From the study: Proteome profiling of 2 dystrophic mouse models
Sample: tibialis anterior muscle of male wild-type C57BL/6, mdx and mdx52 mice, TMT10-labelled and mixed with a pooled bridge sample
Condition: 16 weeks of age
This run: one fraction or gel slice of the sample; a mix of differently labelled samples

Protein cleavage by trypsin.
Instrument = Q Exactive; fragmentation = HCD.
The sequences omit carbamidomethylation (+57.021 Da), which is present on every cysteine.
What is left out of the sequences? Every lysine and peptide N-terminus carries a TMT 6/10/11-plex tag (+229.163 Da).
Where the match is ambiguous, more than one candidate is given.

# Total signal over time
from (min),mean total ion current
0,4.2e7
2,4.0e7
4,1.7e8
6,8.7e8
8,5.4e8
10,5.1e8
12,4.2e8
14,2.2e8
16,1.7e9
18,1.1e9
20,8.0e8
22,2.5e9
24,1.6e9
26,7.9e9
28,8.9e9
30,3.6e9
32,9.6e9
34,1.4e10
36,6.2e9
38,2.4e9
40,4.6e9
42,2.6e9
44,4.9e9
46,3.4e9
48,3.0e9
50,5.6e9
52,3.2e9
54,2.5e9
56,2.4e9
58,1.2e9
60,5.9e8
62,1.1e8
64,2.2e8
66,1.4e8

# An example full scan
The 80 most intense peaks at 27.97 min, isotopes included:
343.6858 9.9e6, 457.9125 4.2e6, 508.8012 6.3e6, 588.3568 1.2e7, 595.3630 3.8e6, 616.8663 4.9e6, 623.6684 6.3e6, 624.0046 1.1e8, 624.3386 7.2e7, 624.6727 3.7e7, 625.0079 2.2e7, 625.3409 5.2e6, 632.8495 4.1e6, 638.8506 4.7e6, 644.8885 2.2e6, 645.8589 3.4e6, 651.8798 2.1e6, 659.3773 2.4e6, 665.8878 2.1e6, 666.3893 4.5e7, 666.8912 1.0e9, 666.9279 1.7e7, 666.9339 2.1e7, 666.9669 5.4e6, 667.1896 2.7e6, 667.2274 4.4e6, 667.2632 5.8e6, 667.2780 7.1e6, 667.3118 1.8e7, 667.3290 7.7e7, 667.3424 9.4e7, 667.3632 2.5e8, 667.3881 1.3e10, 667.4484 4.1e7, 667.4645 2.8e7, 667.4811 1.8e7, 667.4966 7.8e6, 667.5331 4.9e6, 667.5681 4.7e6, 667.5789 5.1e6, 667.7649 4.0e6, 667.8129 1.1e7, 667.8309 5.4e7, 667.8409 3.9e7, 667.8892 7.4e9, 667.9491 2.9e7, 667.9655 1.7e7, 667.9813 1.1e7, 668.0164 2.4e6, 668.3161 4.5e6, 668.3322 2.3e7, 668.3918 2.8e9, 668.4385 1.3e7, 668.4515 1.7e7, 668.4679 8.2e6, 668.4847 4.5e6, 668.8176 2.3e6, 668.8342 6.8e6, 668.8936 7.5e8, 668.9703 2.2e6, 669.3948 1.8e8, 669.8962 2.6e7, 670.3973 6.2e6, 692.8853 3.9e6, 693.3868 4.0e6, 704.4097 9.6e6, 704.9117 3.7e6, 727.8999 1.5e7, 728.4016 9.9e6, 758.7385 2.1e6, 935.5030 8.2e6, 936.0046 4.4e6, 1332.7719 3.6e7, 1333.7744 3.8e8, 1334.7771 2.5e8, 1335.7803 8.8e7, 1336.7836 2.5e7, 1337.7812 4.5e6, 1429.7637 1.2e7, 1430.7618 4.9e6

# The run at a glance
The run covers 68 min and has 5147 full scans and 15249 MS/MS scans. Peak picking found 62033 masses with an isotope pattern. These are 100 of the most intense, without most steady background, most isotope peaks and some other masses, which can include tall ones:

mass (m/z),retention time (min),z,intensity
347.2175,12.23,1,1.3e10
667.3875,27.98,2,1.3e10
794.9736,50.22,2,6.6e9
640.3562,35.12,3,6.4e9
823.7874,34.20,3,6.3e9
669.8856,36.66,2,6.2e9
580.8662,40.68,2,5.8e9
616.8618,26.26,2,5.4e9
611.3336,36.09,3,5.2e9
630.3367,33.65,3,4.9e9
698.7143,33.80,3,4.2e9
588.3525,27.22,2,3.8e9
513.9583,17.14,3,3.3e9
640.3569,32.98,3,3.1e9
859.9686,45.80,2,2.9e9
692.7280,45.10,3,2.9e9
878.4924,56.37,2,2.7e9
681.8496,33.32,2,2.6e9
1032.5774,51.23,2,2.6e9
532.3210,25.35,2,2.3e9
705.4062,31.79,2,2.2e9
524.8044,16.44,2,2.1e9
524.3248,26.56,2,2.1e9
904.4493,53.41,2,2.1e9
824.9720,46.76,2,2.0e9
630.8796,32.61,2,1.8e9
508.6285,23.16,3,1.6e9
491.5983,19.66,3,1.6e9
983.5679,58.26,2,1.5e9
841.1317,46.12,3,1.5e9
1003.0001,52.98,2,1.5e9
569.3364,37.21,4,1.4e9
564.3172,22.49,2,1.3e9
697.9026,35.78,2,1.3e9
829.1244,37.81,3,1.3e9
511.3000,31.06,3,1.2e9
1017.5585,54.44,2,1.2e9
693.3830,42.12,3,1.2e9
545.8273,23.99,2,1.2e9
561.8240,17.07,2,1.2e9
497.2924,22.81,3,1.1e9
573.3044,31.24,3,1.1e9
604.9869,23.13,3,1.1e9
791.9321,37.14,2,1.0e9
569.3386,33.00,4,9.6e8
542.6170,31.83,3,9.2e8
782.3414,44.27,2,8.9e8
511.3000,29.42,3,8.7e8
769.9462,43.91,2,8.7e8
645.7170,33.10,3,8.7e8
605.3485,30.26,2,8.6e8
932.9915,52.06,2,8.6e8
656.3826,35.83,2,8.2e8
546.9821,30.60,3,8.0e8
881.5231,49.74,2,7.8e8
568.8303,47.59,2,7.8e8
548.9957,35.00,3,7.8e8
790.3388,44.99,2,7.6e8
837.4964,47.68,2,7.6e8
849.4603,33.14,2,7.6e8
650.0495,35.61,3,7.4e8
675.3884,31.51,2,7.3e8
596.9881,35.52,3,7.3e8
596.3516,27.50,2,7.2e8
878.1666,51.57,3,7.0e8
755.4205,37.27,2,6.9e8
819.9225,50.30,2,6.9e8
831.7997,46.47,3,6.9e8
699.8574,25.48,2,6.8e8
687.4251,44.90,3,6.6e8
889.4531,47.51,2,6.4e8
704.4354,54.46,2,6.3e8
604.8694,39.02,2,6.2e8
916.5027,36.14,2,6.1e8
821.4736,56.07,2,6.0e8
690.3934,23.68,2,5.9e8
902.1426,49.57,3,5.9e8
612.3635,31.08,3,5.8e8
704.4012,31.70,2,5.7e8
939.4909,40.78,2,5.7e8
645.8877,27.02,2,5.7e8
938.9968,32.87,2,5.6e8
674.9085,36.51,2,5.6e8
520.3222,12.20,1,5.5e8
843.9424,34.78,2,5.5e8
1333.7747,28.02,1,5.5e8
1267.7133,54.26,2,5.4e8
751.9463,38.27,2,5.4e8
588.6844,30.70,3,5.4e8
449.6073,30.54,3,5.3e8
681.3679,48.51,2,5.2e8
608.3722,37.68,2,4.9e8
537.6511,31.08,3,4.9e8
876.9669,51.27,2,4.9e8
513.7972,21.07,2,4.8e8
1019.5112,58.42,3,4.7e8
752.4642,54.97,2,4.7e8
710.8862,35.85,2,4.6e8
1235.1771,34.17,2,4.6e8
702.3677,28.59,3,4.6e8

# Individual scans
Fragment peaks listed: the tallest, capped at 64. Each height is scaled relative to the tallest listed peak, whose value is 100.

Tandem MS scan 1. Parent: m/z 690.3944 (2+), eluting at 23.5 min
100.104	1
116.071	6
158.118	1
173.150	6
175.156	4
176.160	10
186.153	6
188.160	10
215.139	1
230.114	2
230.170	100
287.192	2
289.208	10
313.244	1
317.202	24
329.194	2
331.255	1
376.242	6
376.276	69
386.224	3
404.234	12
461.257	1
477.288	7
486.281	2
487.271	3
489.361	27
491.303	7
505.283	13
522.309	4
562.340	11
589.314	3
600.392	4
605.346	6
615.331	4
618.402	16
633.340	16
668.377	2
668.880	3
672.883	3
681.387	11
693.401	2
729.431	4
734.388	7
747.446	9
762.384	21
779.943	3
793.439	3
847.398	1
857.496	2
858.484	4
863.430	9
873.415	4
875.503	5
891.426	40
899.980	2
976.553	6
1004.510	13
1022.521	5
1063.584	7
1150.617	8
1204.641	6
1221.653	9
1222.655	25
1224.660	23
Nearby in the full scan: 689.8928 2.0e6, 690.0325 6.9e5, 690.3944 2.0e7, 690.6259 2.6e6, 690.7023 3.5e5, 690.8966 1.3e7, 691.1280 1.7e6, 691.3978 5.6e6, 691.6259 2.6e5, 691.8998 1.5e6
Potential peptides:
- SSTQEEIK [0.99]
Source protein: Cofilin-2 (Cfl2, P45591)
Labelled peaks: int(TQ) at 230.11; cleaved tag at 230.17; a1 at 289.21; b1 at 317.20; a2 at 376.24; y1 at 376.28; b2-H2O at 386.22; b2 at 404.23; a3 at 477.29; b3-H2O at 487.27; y2 at 489.36; b3 at 505.28; y3-H2O at 600.39; a4 at 605.35; b4-H2O at 615.33; y3 at 618.40; b4 at 633.34; precursor-H2O++ at 681.39; y4-H2O at 729.43; a5 at 734.39; y4 at 747.45; b5 at 762.38; y5-H2O at 857.50; y5-NH3 at 858.48; a6 at 863.43; b6-H2O at 873.42; y5 at 875.50; b6 at 891.43; y6 at 976.55; b7 at 1004.51; y7 at 1063.58

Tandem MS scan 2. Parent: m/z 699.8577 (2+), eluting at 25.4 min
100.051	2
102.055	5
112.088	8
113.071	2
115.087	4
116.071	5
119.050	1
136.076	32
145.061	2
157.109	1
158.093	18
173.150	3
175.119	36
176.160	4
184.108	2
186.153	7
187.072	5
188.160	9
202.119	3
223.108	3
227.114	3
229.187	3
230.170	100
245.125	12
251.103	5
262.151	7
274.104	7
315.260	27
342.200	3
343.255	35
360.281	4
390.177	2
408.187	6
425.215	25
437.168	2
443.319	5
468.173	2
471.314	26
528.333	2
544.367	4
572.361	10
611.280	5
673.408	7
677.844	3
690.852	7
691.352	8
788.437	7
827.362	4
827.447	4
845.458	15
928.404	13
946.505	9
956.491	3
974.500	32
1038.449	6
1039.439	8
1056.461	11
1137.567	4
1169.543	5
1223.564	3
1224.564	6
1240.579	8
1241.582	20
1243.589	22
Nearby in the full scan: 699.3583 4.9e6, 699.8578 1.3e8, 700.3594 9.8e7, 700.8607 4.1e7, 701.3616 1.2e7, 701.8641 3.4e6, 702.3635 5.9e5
Potential peptides:
- LQTESGEYSR [0.99]
Source protein: Myosin-1 (Myh1, Q5SX40)
Labelled peaks: imm E at 102.06; imm R-NH3 at 112.09; imm Y at 136.08; int(SG) at 145.06; y1-H2O at 157.11; y1-NH3 at 158.09; y1 at 175.12; int(GE) at 187.07; int(YS-CO) at 223.11; cleaved tag at 230.17; y2-NH3 at 245.13; int(YS) at 251.10; y2 at 262.15; int(ESG) at 274.10; a1 at 315.26; b1 at 343.26; y3-NH3 at 408.19; y3 at 425.22; int(SGEY) at 437.17; a2 at 443.32; b2 at 471.31; a3 at 544.37; b3 at 572.36; y5 at 611.28; precursor-H2O++ at 690.85; precursor-H2O++ 13C at 691.35; b5 at 788.44; y7 at 827.36; b6-H2O at 827.45; b6 at 845.46; y8 at 928.40; a7 at 946.51; b7-H2O at 956.49; b7 at 974.50; y9-H2O at 1038.45; y9-NH3 at 1039.44; y9 at 1056.46; b8 at 1137.57

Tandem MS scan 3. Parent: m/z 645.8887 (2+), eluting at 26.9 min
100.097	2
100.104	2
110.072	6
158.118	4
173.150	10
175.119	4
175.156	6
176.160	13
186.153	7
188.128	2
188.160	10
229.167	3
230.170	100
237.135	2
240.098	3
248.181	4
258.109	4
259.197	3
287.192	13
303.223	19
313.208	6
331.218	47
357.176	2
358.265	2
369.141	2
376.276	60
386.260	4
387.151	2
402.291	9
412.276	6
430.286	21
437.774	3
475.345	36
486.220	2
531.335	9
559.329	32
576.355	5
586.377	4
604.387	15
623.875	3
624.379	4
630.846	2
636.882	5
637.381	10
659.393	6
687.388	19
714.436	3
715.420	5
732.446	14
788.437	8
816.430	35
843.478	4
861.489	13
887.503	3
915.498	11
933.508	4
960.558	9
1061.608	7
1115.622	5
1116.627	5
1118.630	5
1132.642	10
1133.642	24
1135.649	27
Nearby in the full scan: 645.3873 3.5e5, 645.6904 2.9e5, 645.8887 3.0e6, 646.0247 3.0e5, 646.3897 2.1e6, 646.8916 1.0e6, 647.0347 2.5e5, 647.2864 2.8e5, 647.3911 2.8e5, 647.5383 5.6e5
Potential peptides:
- TVEQEVK [0.99]
Source protein: Triadin (Trdn, E9Q9K5)
Labelled peaks: cleaved tag at 230.17; int(EQ-H2O) at 240.10; int(EQ) at 258.11; a1 at 303.22; b1 at 331.22; int(VEQ) at 357.18; y1-H2O at 358.27; int(EQE-H2O) at 369.14; y1 at 376.28; int(EQE) at 387.15; a2 at 402.29; b2-H2O at 412.28; b2 at 430.29; y2 at 475.35; int(VEQE) at 486.22; a3 at 531.34; b3 at 559.33; y3-H2O at 586.38; y3 at 604.39; precursor-H2O++ at 636.88; precursor-NH3++ at 637.38; a4 at 659.39; b4 at 687.39; y4-H2O at 714.44; y4-NH3 at 715.42; y4 at 732.45; a5 at 788.44; b5 at 816.43; y5-H2O at 843.48; y5 at 861.49; a6 at 887.50; b6 at 915.50; y6 at 960.56

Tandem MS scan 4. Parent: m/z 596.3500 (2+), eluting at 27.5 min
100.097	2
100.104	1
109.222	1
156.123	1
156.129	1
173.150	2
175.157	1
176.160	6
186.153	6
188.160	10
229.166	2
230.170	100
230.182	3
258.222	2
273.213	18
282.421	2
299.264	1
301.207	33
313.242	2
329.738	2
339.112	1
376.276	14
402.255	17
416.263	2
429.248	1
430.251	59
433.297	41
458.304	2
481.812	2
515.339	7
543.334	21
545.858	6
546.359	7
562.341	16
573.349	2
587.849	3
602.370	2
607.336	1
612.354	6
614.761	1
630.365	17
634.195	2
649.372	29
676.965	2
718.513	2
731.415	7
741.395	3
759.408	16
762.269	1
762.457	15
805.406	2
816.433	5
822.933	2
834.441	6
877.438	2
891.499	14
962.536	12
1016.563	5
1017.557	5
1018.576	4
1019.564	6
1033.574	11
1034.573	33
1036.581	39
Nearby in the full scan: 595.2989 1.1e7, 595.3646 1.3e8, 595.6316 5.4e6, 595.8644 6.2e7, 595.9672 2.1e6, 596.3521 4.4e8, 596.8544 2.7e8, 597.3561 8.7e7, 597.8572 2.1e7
Potential peptides:
- AELSEGK [0.90]
Source protein: Tropomyosin alpha-1 chain (Tpm1, P58771)
Labelled peaks: cleaved tag at 230.17; a1 at 273.21; b1 at 301.21; y1 at 376.28; a2 at 402.26; b2 at 430.25; y2 at 433.30; a3 at 515.34; b3 at 543.33; y3 at 562.34; a4 at 602.37; b4-H2O at 612.35; b4 at 630.37; y4 at 649.37; a5 at 731.42; b5-H2O at 741.40; b5 at 759.41; y5 at 762.46; b6 at 816.43; y6 at 891.50

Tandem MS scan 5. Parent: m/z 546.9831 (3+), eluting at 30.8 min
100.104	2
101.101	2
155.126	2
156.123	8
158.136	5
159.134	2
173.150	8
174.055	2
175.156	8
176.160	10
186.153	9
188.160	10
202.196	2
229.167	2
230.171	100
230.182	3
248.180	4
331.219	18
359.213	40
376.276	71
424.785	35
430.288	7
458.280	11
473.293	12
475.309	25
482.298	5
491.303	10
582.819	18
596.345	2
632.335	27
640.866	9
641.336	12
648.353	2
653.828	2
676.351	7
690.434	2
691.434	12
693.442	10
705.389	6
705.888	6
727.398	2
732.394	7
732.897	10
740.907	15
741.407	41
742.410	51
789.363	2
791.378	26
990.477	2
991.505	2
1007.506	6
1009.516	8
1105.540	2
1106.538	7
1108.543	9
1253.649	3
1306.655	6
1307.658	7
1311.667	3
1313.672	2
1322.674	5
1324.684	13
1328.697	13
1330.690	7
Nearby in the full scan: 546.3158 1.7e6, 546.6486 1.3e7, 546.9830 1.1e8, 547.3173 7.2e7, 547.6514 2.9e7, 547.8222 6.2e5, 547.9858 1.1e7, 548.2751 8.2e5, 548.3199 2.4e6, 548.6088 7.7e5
Potential peptides:
- EVW[Dioxidation]DKDK [0.90]
Source protein: Nebulin (Neb, A0A571BF58)
Labelled peaks: cleaved tag at 230.17; a1 at 331.22; b1 at 359.21; y1 at 376.28; y3++ at 424.79; a2 at 430.29; b2 at 458.28; y2-H2O at 473.29; y4++ at 482.30; y2 at 491.30; y5-NH3++ at 582.82; b6++ at 632.34; y6++ at 640.87; a3 at 648.35; b3 at 676.35; b4 at 791.38

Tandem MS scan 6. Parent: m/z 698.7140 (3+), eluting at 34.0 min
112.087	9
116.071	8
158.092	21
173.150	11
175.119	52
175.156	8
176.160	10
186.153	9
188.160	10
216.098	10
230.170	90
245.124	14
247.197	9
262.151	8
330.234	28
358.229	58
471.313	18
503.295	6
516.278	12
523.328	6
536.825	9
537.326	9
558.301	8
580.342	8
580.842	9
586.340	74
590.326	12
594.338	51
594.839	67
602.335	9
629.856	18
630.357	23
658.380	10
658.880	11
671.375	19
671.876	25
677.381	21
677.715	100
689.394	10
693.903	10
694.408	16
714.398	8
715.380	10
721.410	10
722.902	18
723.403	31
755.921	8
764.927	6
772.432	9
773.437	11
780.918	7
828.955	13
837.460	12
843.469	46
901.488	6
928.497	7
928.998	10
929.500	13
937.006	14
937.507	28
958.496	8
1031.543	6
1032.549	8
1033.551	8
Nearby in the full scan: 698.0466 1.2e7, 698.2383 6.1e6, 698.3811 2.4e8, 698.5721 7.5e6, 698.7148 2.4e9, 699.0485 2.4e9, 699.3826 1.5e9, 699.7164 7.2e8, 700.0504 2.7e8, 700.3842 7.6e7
Potential peptides:
- QLDEKDAM[Oxidation]VSQLSR [0.99]
Source protein: Myosin-4 (Myh4, Q5SX39)
Labelled peaks: imm R-NH3 at 112.09; y1-NH3 at 158.09; y1 at 175.12; cleaved tag at 230.17; y2-NH3 at 245.12; y2 at 262.15; a1 at 330.23; b1 at 358.23; b2 at 471.31; y4 at 503.30; b5++ at 536.83; b5++ 13C at 537.33; b3 at 586.34; y5 at 590.33; b6++ at 594.34; b6++ 13C at 594.84; int(DEK) at 602.34; b7++ at 629.86; b7++ 13C at 630.36; precursor-CH4SO+++ at 677.38; y6 at 689.39; b4 at 715.38; y7-CH4SO at 772.43; y8-CH4SO at 843.47; y9-CH4SO at 958.50

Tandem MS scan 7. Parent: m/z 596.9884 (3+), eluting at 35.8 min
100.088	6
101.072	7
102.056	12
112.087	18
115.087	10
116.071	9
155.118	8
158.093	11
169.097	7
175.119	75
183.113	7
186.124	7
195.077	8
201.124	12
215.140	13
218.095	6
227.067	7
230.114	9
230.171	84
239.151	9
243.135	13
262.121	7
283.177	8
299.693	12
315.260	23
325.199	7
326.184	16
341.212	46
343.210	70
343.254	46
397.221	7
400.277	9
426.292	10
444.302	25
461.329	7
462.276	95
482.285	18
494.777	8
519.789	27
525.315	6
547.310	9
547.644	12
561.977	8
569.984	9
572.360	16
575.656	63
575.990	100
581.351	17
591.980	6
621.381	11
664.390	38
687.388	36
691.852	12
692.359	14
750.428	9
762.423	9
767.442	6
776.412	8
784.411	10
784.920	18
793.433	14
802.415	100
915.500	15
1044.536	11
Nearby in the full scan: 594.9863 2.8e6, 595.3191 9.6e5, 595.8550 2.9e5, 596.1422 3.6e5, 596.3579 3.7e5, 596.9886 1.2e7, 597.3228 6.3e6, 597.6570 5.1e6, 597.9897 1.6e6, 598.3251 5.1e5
Potential peptides:
- LTQDDLEM[Oxidation]VRPAR [0.99]
Source protein: Titin (Ttn, A2ASS6)
Labelled peaks: imm Q at 101.07; imm E at 102.06; imm R-NH3 at 112.09; y1-NH3 at 158.09; y1 at 175.12; cleaved tag at 230.17; y5++ at 299.69; a1 at 315.26; y3-H2O at 325.20; y3-NH3 at 326.18; y3 at 343.21; b1 at 343.25; b2-H2O at 426.29; b2 at 444.30; y4-NH3 at 482.29; b3 at 572.36; precursor-CH4SO+++ at 575.66; precursor-CH4SO+++ 13C at 575.99; y5-NH3 at 581.35; b4 at 687.39; b5-H2O at 784.41; b5 at 802.42; b6 at 915.50; b7 at 1044.54

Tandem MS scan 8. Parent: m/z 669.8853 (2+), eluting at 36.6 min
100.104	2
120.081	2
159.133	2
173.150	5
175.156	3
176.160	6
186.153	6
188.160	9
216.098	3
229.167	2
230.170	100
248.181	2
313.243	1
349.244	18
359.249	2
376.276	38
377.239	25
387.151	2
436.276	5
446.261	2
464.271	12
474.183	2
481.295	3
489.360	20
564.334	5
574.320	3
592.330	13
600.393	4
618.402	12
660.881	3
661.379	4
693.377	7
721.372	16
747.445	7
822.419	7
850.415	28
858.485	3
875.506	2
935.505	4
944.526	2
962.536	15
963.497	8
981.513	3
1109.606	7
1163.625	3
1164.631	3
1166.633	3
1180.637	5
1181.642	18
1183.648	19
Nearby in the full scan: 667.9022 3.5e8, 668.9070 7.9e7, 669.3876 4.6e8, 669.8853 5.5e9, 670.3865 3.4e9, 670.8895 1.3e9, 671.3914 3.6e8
Potential peptides:
- FSQEEIK [0.98]
Source protein: Myosin regulatory light chain 11 (Myl11, P97457) (or a close relative)
Labelled peaks: imm F at 120.08; int(SQ) at 216.10; cleaved tag at 230.17; a1 at 349.24; y1-NH3 at 359.25; y1 at 376.28; b1 at 377.24; int(QEE) at 387.15; a2 at 436.28; b2-H2O at 446.26; b2 at 464.27; int(SQEE) at 474.18; y2 at 489.36; a3 at 564.33; b3-H2O at 574.32; b3 at 592.33; y3-H2O at 600.39; y3 at 618.40; precursor-H2O++ at 660.88; precursor-NH3++ at 661.38; a4 at 693.38; b4 at 721.37; y4 at 747.45; a5 at 822.42; b5 at 850.42; y5-NH3 at 858.49; y5 at 875.51; a6 at 935.51; y6-H2O at 944.53; y6 at 962.54; b6 at 963.50

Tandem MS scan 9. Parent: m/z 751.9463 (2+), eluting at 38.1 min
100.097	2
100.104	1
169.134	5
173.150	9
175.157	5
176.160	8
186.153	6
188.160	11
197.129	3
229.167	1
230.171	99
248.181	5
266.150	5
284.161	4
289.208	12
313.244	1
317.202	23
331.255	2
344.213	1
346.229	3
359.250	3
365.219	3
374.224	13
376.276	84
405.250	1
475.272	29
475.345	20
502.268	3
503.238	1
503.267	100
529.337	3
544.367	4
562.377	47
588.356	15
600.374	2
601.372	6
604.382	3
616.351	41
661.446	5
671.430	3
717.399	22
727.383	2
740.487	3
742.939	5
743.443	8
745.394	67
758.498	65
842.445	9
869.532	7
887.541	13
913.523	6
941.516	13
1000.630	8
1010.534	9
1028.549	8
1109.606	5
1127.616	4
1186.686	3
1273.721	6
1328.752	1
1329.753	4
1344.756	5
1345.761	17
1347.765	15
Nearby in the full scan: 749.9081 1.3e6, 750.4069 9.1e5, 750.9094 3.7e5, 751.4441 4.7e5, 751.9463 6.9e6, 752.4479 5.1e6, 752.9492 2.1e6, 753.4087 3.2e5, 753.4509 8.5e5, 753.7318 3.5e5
Potential peptides:
- SGEIEPVSVK [0.99]
Source protein: 10 kDa heat shock protein, mitochondrial (Hspe1, Q64433)
Labelled peaks: int(PV-CO) at 169.13; int(PV) at 197.13; cleaved tag at 230.17; int(PVS-H2O) at 266.15; int(PVS) at 284.16; a1 at 289.21; b1 at 317.20; a2 at 346.23; y1-NH3 at 359.25; b2 at 374.22; y1 at 376.28; a3 at 475.27; y2 at 475.35; b3 at 503.27; y3-H2O at 544.37; y3 at 562.38; a4 at 588.36; b4 at 616.35; y4 at 661.45; a5 at 717.40; b5-H2O at 727.38; y5-H2O at 740.49; precursor-H2O++ at 742.94; precursor-H2O++ 13C at 743.44; b5 at 745.39; y5 at 758.50; b6 at 842.45; y6-H2O at 869.53; y6 at 887.54; a7 at 913.52; b7 at 941.52; y7 at 1000.63; b8-H2O at 1010.53; b8 at 1028.55; b9-H2O at 1109.61; b9 at 1127.62; y9 at 1186.69

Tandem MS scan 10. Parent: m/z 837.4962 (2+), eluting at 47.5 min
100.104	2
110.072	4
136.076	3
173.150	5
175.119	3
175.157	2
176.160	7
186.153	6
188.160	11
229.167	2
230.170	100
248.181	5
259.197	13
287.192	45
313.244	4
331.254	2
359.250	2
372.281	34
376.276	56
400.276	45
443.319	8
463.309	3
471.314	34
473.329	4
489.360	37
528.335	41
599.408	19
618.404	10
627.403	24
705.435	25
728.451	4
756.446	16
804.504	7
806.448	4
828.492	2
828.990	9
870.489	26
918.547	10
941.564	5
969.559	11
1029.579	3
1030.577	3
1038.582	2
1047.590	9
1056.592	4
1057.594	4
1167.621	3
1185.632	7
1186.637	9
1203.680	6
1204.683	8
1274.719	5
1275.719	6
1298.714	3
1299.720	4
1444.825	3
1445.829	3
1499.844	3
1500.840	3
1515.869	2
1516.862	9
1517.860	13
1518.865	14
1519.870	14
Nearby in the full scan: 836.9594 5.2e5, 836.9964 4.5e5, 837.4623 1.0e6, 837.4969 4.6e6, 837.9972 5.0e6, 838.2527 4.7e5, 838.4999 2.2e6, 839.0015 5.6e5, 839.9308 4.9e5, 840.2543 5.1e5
Potential peptides:
- GLAGVENVSELK [0.99]
Source protein: Glycogen phosphorylase, muscle form (Pygm, Q9WUB3)
Labelled peaks: cleaved tag at 230.17; a1 at 259.20; b1 at 287.19; y1-NH3 at 359.25; a2 at 372.28; y1 at 376.28; b2 at 400.28; a3 at 443.32; b3 at 471.31; y2 at 489.36; b4 at 528.34; a5 at 599.41; y3 at 618.40; b5 at 627.40; y4 at 705.44; a6 at 728.45; b6 at 756.45; y5 at 804.50; precursor-H2O++ at 828.49; precursor-NH3++ at 828.99; b7 at 870.49; y6 at 918.55; a8 at 941.56; b8 at 969.56; y7-H2O at 1029.58; y7-H2O 13C at 1030.58; b9-H2O at 1038.58; y7 at 1047.59; b9 at 1056.59; b9 13C at 1057.59; b10-H2O at 1167.62; b10 at 1185.63; b10 13C at 1186.64; y9 at 1203.68; y9 13C at 1204.68; y10 at 1274.72; y10 13C at 1275.72; b11 at 1298.71; b11 13C at 1299.72

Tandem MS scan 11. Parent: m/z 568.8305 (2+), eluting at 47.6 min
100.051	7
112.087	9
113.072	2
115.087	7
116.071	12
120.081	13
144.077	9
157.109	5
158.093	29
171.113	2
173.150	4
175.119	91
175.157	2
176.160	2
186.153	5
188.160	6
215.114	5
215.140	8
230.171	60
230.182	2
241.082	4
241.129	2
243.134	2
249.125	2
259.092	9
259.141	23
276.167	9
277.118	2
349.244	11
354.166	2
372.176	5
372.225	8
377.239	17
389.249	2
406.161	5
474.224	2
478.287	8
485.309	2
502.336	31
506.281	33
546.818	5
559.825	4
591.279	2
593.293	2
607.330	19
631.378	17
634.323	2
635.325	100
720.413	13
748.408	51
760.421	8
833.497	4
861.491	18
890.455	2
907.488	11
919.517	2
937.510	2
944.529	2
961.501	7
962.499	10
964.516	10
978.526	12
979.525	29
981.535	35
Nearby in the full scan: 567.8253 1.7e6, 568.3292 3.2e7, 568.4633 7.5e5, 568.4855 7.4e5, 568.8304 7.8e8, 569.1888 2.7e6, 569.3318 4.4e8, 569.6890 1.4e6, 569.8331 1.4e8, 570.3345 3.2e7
Potential peptides:
- FEEILTR [0.99]
Source protein: Creatine kinase M-type (Ckm, P07310)
Labelled peaks: imm R-NH3 at 112.09; imm F at 120.08; y1-H2O at 157.11; y1-NH3 at 158.09; y1 at 175.12; int(LT) at 215.14; cleaved tag at 230.17; int(EE-H2O) at 241.08; int(EI) at 243.13; int(EE) at 259.09; y2-NH3 at 259.14; y2 at 276.17; a1 at 349.24; int(EEI-H2O) at 354.17; int(EEI) at 372.18; y3-NH3 at 372.23; b1 at 377.24; y3 at 389.25; a2 at 478.29; y4-NH3 at 485.31; y4 at 502.34; b2 at 506.28; precursor-H2O++ at 559.83; a3 at 607.33; y5 at 631.38; b3 at 635.33; a4 at 720.41; b4 at 748.41; y6 at 760.42; a5 at 833.50; b5 at 861.49; b6-H2O at 944.53

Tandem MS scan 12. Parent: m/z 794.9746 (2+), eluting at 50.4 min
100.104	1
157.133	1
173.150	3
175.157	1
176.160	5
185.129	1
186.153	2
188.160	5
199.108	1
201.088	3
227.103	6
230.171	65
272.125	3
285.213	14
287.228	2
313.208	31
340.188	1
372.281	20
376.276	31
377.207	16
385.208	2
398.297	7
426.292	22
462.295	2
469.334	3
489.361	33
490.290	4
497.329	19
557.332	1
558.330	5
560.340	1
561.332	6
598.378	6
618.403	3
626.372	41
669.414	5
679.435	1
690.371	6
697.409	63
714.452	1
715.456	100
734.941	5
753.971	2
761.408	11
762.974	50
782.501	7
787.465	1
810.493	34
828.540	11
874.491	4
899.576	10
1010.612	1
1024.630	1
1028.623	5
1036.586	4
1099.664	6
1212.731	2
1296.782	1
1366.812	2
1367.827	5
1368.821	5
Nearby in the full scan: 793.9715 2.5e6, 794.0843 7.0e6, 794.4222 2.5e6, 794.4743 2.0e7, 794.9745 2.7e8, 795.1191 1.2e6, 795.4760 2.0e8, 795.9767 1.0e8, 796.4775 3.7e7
Potential peptides:
- M[Oxidation]IAEAIPELK [0.99]
Source protein: Malate dehydrogenase, mitochondrial (Mdh2, P08249)
Labelled peaks: cleaved tag at 230.17; int(AEA) at 272.13; int(IPE) at 340.19; y1 at 376.28; b1 at 377.21; int(IAEA) at 385.21; b2-CH4SO at 426.29; a2 at 462.30; y2 at 489.36; b2 at 490.29; b3-CH4SO at 497.33; b3 at 561.33; y3 at 618.40; b4-CH4SO at 626.37; b4 at 690.37; b5-CH4SO at 697.41; y4 at 715.46; b5 at 761.41; precursor-CH4SO++ at 762.97; b6-CH4SO at 810.49; y5 at 828.54; b6 at 874.49; y6 at 899.58; y7-H2O at 1010.61; y7 at 1028.62; b8-CH4SO at 1036.59; y8 at 1099.66; y9 at 1212.73

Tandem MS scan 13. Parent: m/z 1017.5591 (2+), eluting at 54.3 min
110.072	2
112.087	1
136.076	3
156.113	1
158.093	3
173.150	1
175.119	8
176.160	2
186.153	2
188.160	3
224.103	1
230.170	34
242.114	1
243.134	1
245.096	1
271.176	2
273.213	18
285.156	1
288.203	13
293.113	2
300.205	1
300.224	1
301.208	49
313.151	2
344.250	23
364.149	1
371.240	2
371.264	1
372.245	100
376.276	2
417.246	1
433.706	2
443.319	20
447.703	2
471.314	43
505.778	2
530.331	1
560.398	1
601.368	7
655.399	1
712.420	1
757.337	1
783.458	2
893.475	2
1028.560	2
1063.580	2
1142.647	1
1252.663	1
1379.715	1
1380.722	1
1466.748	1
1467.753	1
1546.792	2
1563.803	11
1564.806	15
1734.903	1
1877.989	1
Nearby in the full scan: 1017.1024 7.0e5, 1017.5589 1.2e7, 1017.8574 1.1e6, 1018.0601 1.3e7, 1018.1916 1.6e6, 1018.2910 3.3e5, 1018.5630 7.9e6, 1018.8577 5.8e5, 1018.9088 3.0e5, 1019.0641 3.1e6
Potential peptides:
- AAVPSGASTGIYEALELR [0.99]
Source protein: Beta-enolase (Eno3, P21550) (or a close relative)
Labelled peaks: imm R-NH3 at 112.09; imm Y at 136.08; y1-NH3 at 158.09; y1 at 175.12; int(PSG-H2O) at 224.10; cleaved tag at 230.17; int(PSG) at 242.11; int(LE) at 243.13; y2-NH3 at 271.18; a1 at 273.21; y2 at 288.20; int(YE) at 293.11; b1 at 301.21; int(PSGA) at 313.15; a2 at 344.25; int(YEA) at 364.15; b2 at 372.25; y3 at 417.25; a3 at 443.32; b3 at 471.31; y4 at 530.33; y5 at 601.37; b5 at 655.40; b6 at 712.42; b7 at 783.46; y7 at 893.48; b10 at 1028.56; y9 at 1063.58; y13 at 1379.72; y13 13C at 1380.72; y14 at 1466.75; y14 13C at 1467.75; y15 at 1563.80; y15 13C at 1564.81

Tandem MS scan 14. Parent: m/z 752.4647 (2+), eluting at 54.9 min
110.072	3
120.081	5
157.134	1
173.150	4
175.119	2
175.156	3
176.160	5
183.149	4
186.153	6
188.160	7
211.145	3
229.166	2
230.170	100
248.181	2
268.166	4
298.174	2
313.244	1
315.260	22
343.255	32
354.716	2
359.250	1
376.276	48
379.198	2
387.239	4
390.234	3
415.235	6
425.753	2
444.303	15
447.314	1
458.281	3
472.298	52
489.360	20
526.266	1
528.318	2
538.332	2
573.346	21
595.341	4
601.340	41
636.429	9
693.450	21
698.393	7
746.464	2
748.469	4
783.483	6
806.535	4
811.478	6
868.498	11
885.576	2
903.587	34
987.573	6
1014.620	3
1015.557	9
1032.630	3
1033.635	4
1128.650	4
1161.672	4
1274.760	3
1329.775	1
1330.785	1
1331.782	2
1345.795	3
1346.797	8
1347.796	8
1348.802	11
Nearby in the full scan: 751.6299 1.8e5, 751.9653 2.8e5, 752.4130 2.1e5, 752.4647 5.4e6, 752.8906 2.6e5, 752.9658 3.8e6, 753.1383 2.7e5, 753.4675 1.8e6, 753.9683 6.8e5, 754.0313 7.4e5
Potential peptides:
- LEEPLGFIK [0.99]
Source protein: Synaptophysin-like protein 2 (Sypl2, O89104)
Labelled peaks: imm F at 120.08; int(PL-CO) at 183.15; int(PL) at 211.15; cleaved tag at 230.17; int(PLG) at 268.17; a1 at 315.26; b1 at 343.26; y1-NH3 at 359.25; y1 at 376.28; int(PLGF) at 415.24; a2 at 444.30; b2 at 472.30; y2 at 489.36; int(PLGFI) at 528.32; a3 at 573.35; b3 at 601.34; y3 at 636.43; y4 at 693.45; b4 at 698.39; a5 at 783.48; y5 at 806.54; b5 at 811.48; b6 at 868.50; y6 at 903.59; y7-H2O at 1014.62; y7 at 1032.63; y7 13C at 1033.64; b8 at 1128.65; y8 at 1161.67

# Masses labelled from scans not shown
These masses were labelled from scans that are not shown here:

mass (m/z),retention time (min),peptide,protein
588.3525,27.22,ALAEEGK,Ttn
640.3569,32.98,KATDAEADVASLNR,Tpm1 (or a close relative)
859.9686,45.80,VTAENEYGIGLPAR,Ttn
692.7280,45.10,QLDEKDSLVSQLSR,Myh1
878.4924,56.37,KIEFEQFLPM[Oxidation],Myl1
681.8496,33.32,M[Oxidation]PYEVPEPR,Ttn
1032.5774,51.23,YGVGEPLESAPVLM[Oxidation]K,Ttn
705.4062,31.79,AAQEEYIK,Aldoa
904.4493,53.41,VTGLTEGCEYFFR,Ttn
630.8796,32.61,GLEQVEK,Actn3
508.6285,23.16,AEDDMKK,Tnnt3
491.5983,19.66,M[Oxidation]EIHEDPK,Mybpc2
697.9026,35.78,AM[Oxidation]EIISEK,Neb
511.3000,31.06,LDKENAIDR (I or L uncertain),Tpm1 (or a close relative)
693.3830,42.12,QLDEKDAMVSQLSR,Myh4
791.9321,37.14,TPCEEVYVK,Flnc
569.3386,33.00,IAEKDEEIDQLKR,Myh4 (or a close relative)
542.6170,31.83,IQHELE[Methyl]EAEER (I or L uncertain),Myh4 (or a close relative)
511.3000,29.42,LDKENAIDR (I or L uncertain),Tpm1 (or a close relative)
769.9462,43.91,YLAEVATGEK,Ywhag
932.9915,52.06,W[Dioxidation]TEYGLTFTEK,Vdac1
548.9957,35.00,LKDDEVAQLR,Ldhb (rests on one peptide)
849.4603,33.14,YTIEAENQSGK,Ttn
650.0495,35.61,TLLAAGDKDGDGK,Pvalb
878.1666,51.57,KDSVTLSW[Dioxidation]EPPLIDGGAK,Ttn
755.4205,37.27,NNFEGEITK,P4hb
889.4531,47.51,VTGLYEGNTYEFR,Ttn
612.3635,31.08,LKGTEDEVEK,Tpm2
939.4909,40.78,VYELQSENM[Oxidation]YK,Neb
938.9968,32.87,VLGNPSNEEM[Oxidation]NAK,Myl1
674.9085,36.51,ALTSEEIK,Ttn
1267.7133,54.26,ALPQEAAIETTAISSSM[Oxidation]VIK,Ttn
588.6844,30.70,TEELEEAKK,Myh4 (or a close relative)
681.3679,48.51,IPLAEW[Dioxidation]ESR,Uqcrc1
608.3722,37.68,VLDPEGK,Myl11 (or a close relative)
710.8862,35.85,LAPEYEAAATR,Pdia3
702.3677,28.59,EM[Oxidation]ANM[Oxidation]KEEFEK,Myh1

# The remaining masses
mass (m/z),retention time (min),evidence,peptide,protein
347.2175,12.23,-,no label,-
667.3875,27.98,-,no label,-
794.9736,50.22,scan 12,M[Oxidation]IAEAIPELK,Mdh2
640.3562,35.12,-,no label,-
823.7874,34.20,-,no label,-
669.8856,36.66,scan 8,FSQEEIK,Myl11 (or a close relative)
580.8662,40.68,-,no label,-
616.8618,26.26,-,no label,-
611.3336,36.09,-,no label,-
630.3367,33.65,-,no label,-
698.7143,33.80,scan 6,QLDEKDAM[Oxidation]VSQLSR,Myh4
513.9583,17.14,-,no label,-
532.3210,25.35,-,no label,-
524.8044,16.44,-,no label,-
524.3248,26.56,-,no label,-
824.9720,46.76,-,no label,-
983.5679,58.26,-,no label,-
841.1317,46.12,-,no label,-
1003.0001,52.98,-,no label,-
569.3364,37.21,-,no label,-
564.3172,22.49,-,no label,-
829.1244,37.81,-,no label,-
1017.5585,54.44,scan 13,AAVPSGASTGIYEALELR,Eno3 (or a close relative)
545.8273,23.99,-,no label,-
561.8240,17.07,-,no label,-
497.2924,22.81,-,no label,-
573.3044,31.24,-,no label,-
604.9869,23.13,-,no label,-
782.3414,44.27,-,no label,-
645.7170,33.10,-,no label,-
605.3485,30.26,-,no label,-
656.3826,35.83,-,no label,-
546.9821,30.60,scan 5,EVW[Dioxidation]DKDK,Neb
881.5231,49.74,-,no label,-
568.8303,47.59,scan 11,FEEILTR,Ckm
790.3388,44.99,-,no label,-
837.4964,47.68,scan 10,GLAGVENVSELK,Pygm
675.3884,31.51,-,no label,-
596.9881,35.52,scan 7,LTQDDLEM[Oxidation]VRPAR,Ttn
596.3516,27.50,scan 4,AELSEGK,Tpm1
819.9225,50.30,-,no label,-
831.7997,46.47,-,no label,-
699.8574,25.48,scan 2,LQTESGEYSR,Myh1
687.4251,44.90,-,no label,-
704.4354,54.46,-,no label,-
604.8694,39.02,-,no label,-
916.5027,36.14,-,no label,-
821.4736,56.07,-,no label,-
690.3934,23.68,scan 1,SSTQEEIK,Cfl2
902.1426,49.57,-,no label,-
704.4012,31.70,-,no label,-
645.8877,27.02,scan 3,TVEQEVK,Trdn
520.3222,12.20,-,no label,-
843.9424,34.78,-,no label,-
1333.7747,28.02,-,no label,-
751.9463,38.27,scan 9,SGEIEPVSVK,Hspe1
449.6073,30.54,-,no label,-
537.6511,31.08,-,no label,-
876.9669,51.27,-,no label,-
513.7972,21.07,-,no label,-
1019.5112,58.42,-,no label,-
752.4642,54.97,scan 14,LEEPLGFIK,Sypl2
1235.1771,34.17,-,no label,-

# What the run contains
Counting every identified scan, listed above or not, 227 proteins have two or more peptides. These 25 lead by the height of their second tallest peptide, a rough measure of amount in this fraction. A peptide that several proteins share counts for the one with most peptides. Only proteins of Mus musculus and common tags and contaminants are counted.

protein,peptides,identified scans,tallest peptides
"Titin (Ttn, A2ASS6)",230,319,3.8e9 2.9e9 2.6e9
"Tropomyosin alpha-1 chain (Tpm1, P58771)",24,87,3.1e9 1.2e9 7.2e8
"Myosin-4 (Myh4, Q5SX39)",85,167,4.2e9 9.6e8 9.2e8
"Nebulin (Neb, A0A571BF58)",64,90,1.3e9 8.0e8 5.7e8
"Myosin-1 (Myh1, Q5SX40)",28,56,2.9e9 6.8e8 4.6e8
"Myosin light chain 1/3, skeletal muscle isoform (Myl1, P05977)",11,22,2.7e9 5.6e8 1.9e8
"Myosin regulatory light chain 11 (Myl11, P97457)",12,38,6.2e9 4.9e8 1.8e8
"Filamin-C (Flnc, Q8VHX6)",6,11,1.0e9 3.3e8 1.5e8
"Parvalbumin alpha (Pvalb, P32848)",6,12,7.4e8 2.8e8 3.9e7
"Alpha-actinin-3 (Actn3, O88990)",26,35,1.8e9 2.6e8 2.2e8
"Myosin-binding protein C, fast-type (Mybpc2, Q5XKE0)",16,27,1.6e9 2.3e8 7.7e7
"Sarcoplasmic/endoplasmic reticulum calcium ATPase 1 (Atp2a1, Q8R429)",22,30,2.3e8 2.2e8 1.5e8
"Tropomyosin beta chain (Tpm2, P58774)",12,20,5.8e8 2.1e8 4.6e7
"Beta-enolase (Eno3, P21550)",10,22,1.2e9 2.0e8 1.4e8
"Protein disulfide-isomerase A3 (Pdia3, P27773)",3,3,4.6e8 1.8e8 3.0e7
"Actin, alpha skeletal muscle (Acta1, P68134) (or a close relative)",15,21,1.4e8 1.4e8 1.4e8
"Plectin (Plec, Q9QXS1)",19,21,3.5e8 1.3e8 5.7e7
"Fructose-bisphosphate aldolase A (Aldoa, P05064)",10,13,2.2e9 1.3e8 7.2e7
"ATP-dependent 6-phosphofructokinase, muscle type (Pfkm, P47857)",2,6,1.6e8 1.2e8
"Cytochrome b-c1 complex subunit 1, mitochondrial (Uqcrc1, Q9CZ13)",5,9,5.2e8 1.0e8 8.3e6
"Myoglobin (Mb, P04247)",2,2,1.9e8 1.0e8
"Malate dehydrogenase, mitochondrial (Mdh2, P08249)",7,20,6.6e9 8.4e7 3.4e7
"Glycogen phosphorylase, muscle form (Pygm, Q9WUB3)",17,23,7.6e8 8.2e7 6.4e7
"Obscurin (Obscn, A2AAJ9)",8,11,1.1e8 8.0e7 5.4e7
"Alpha-actinin-2 (Actn2, Q9JI91)",12,18,2.8e8 6.3e7 1.4e7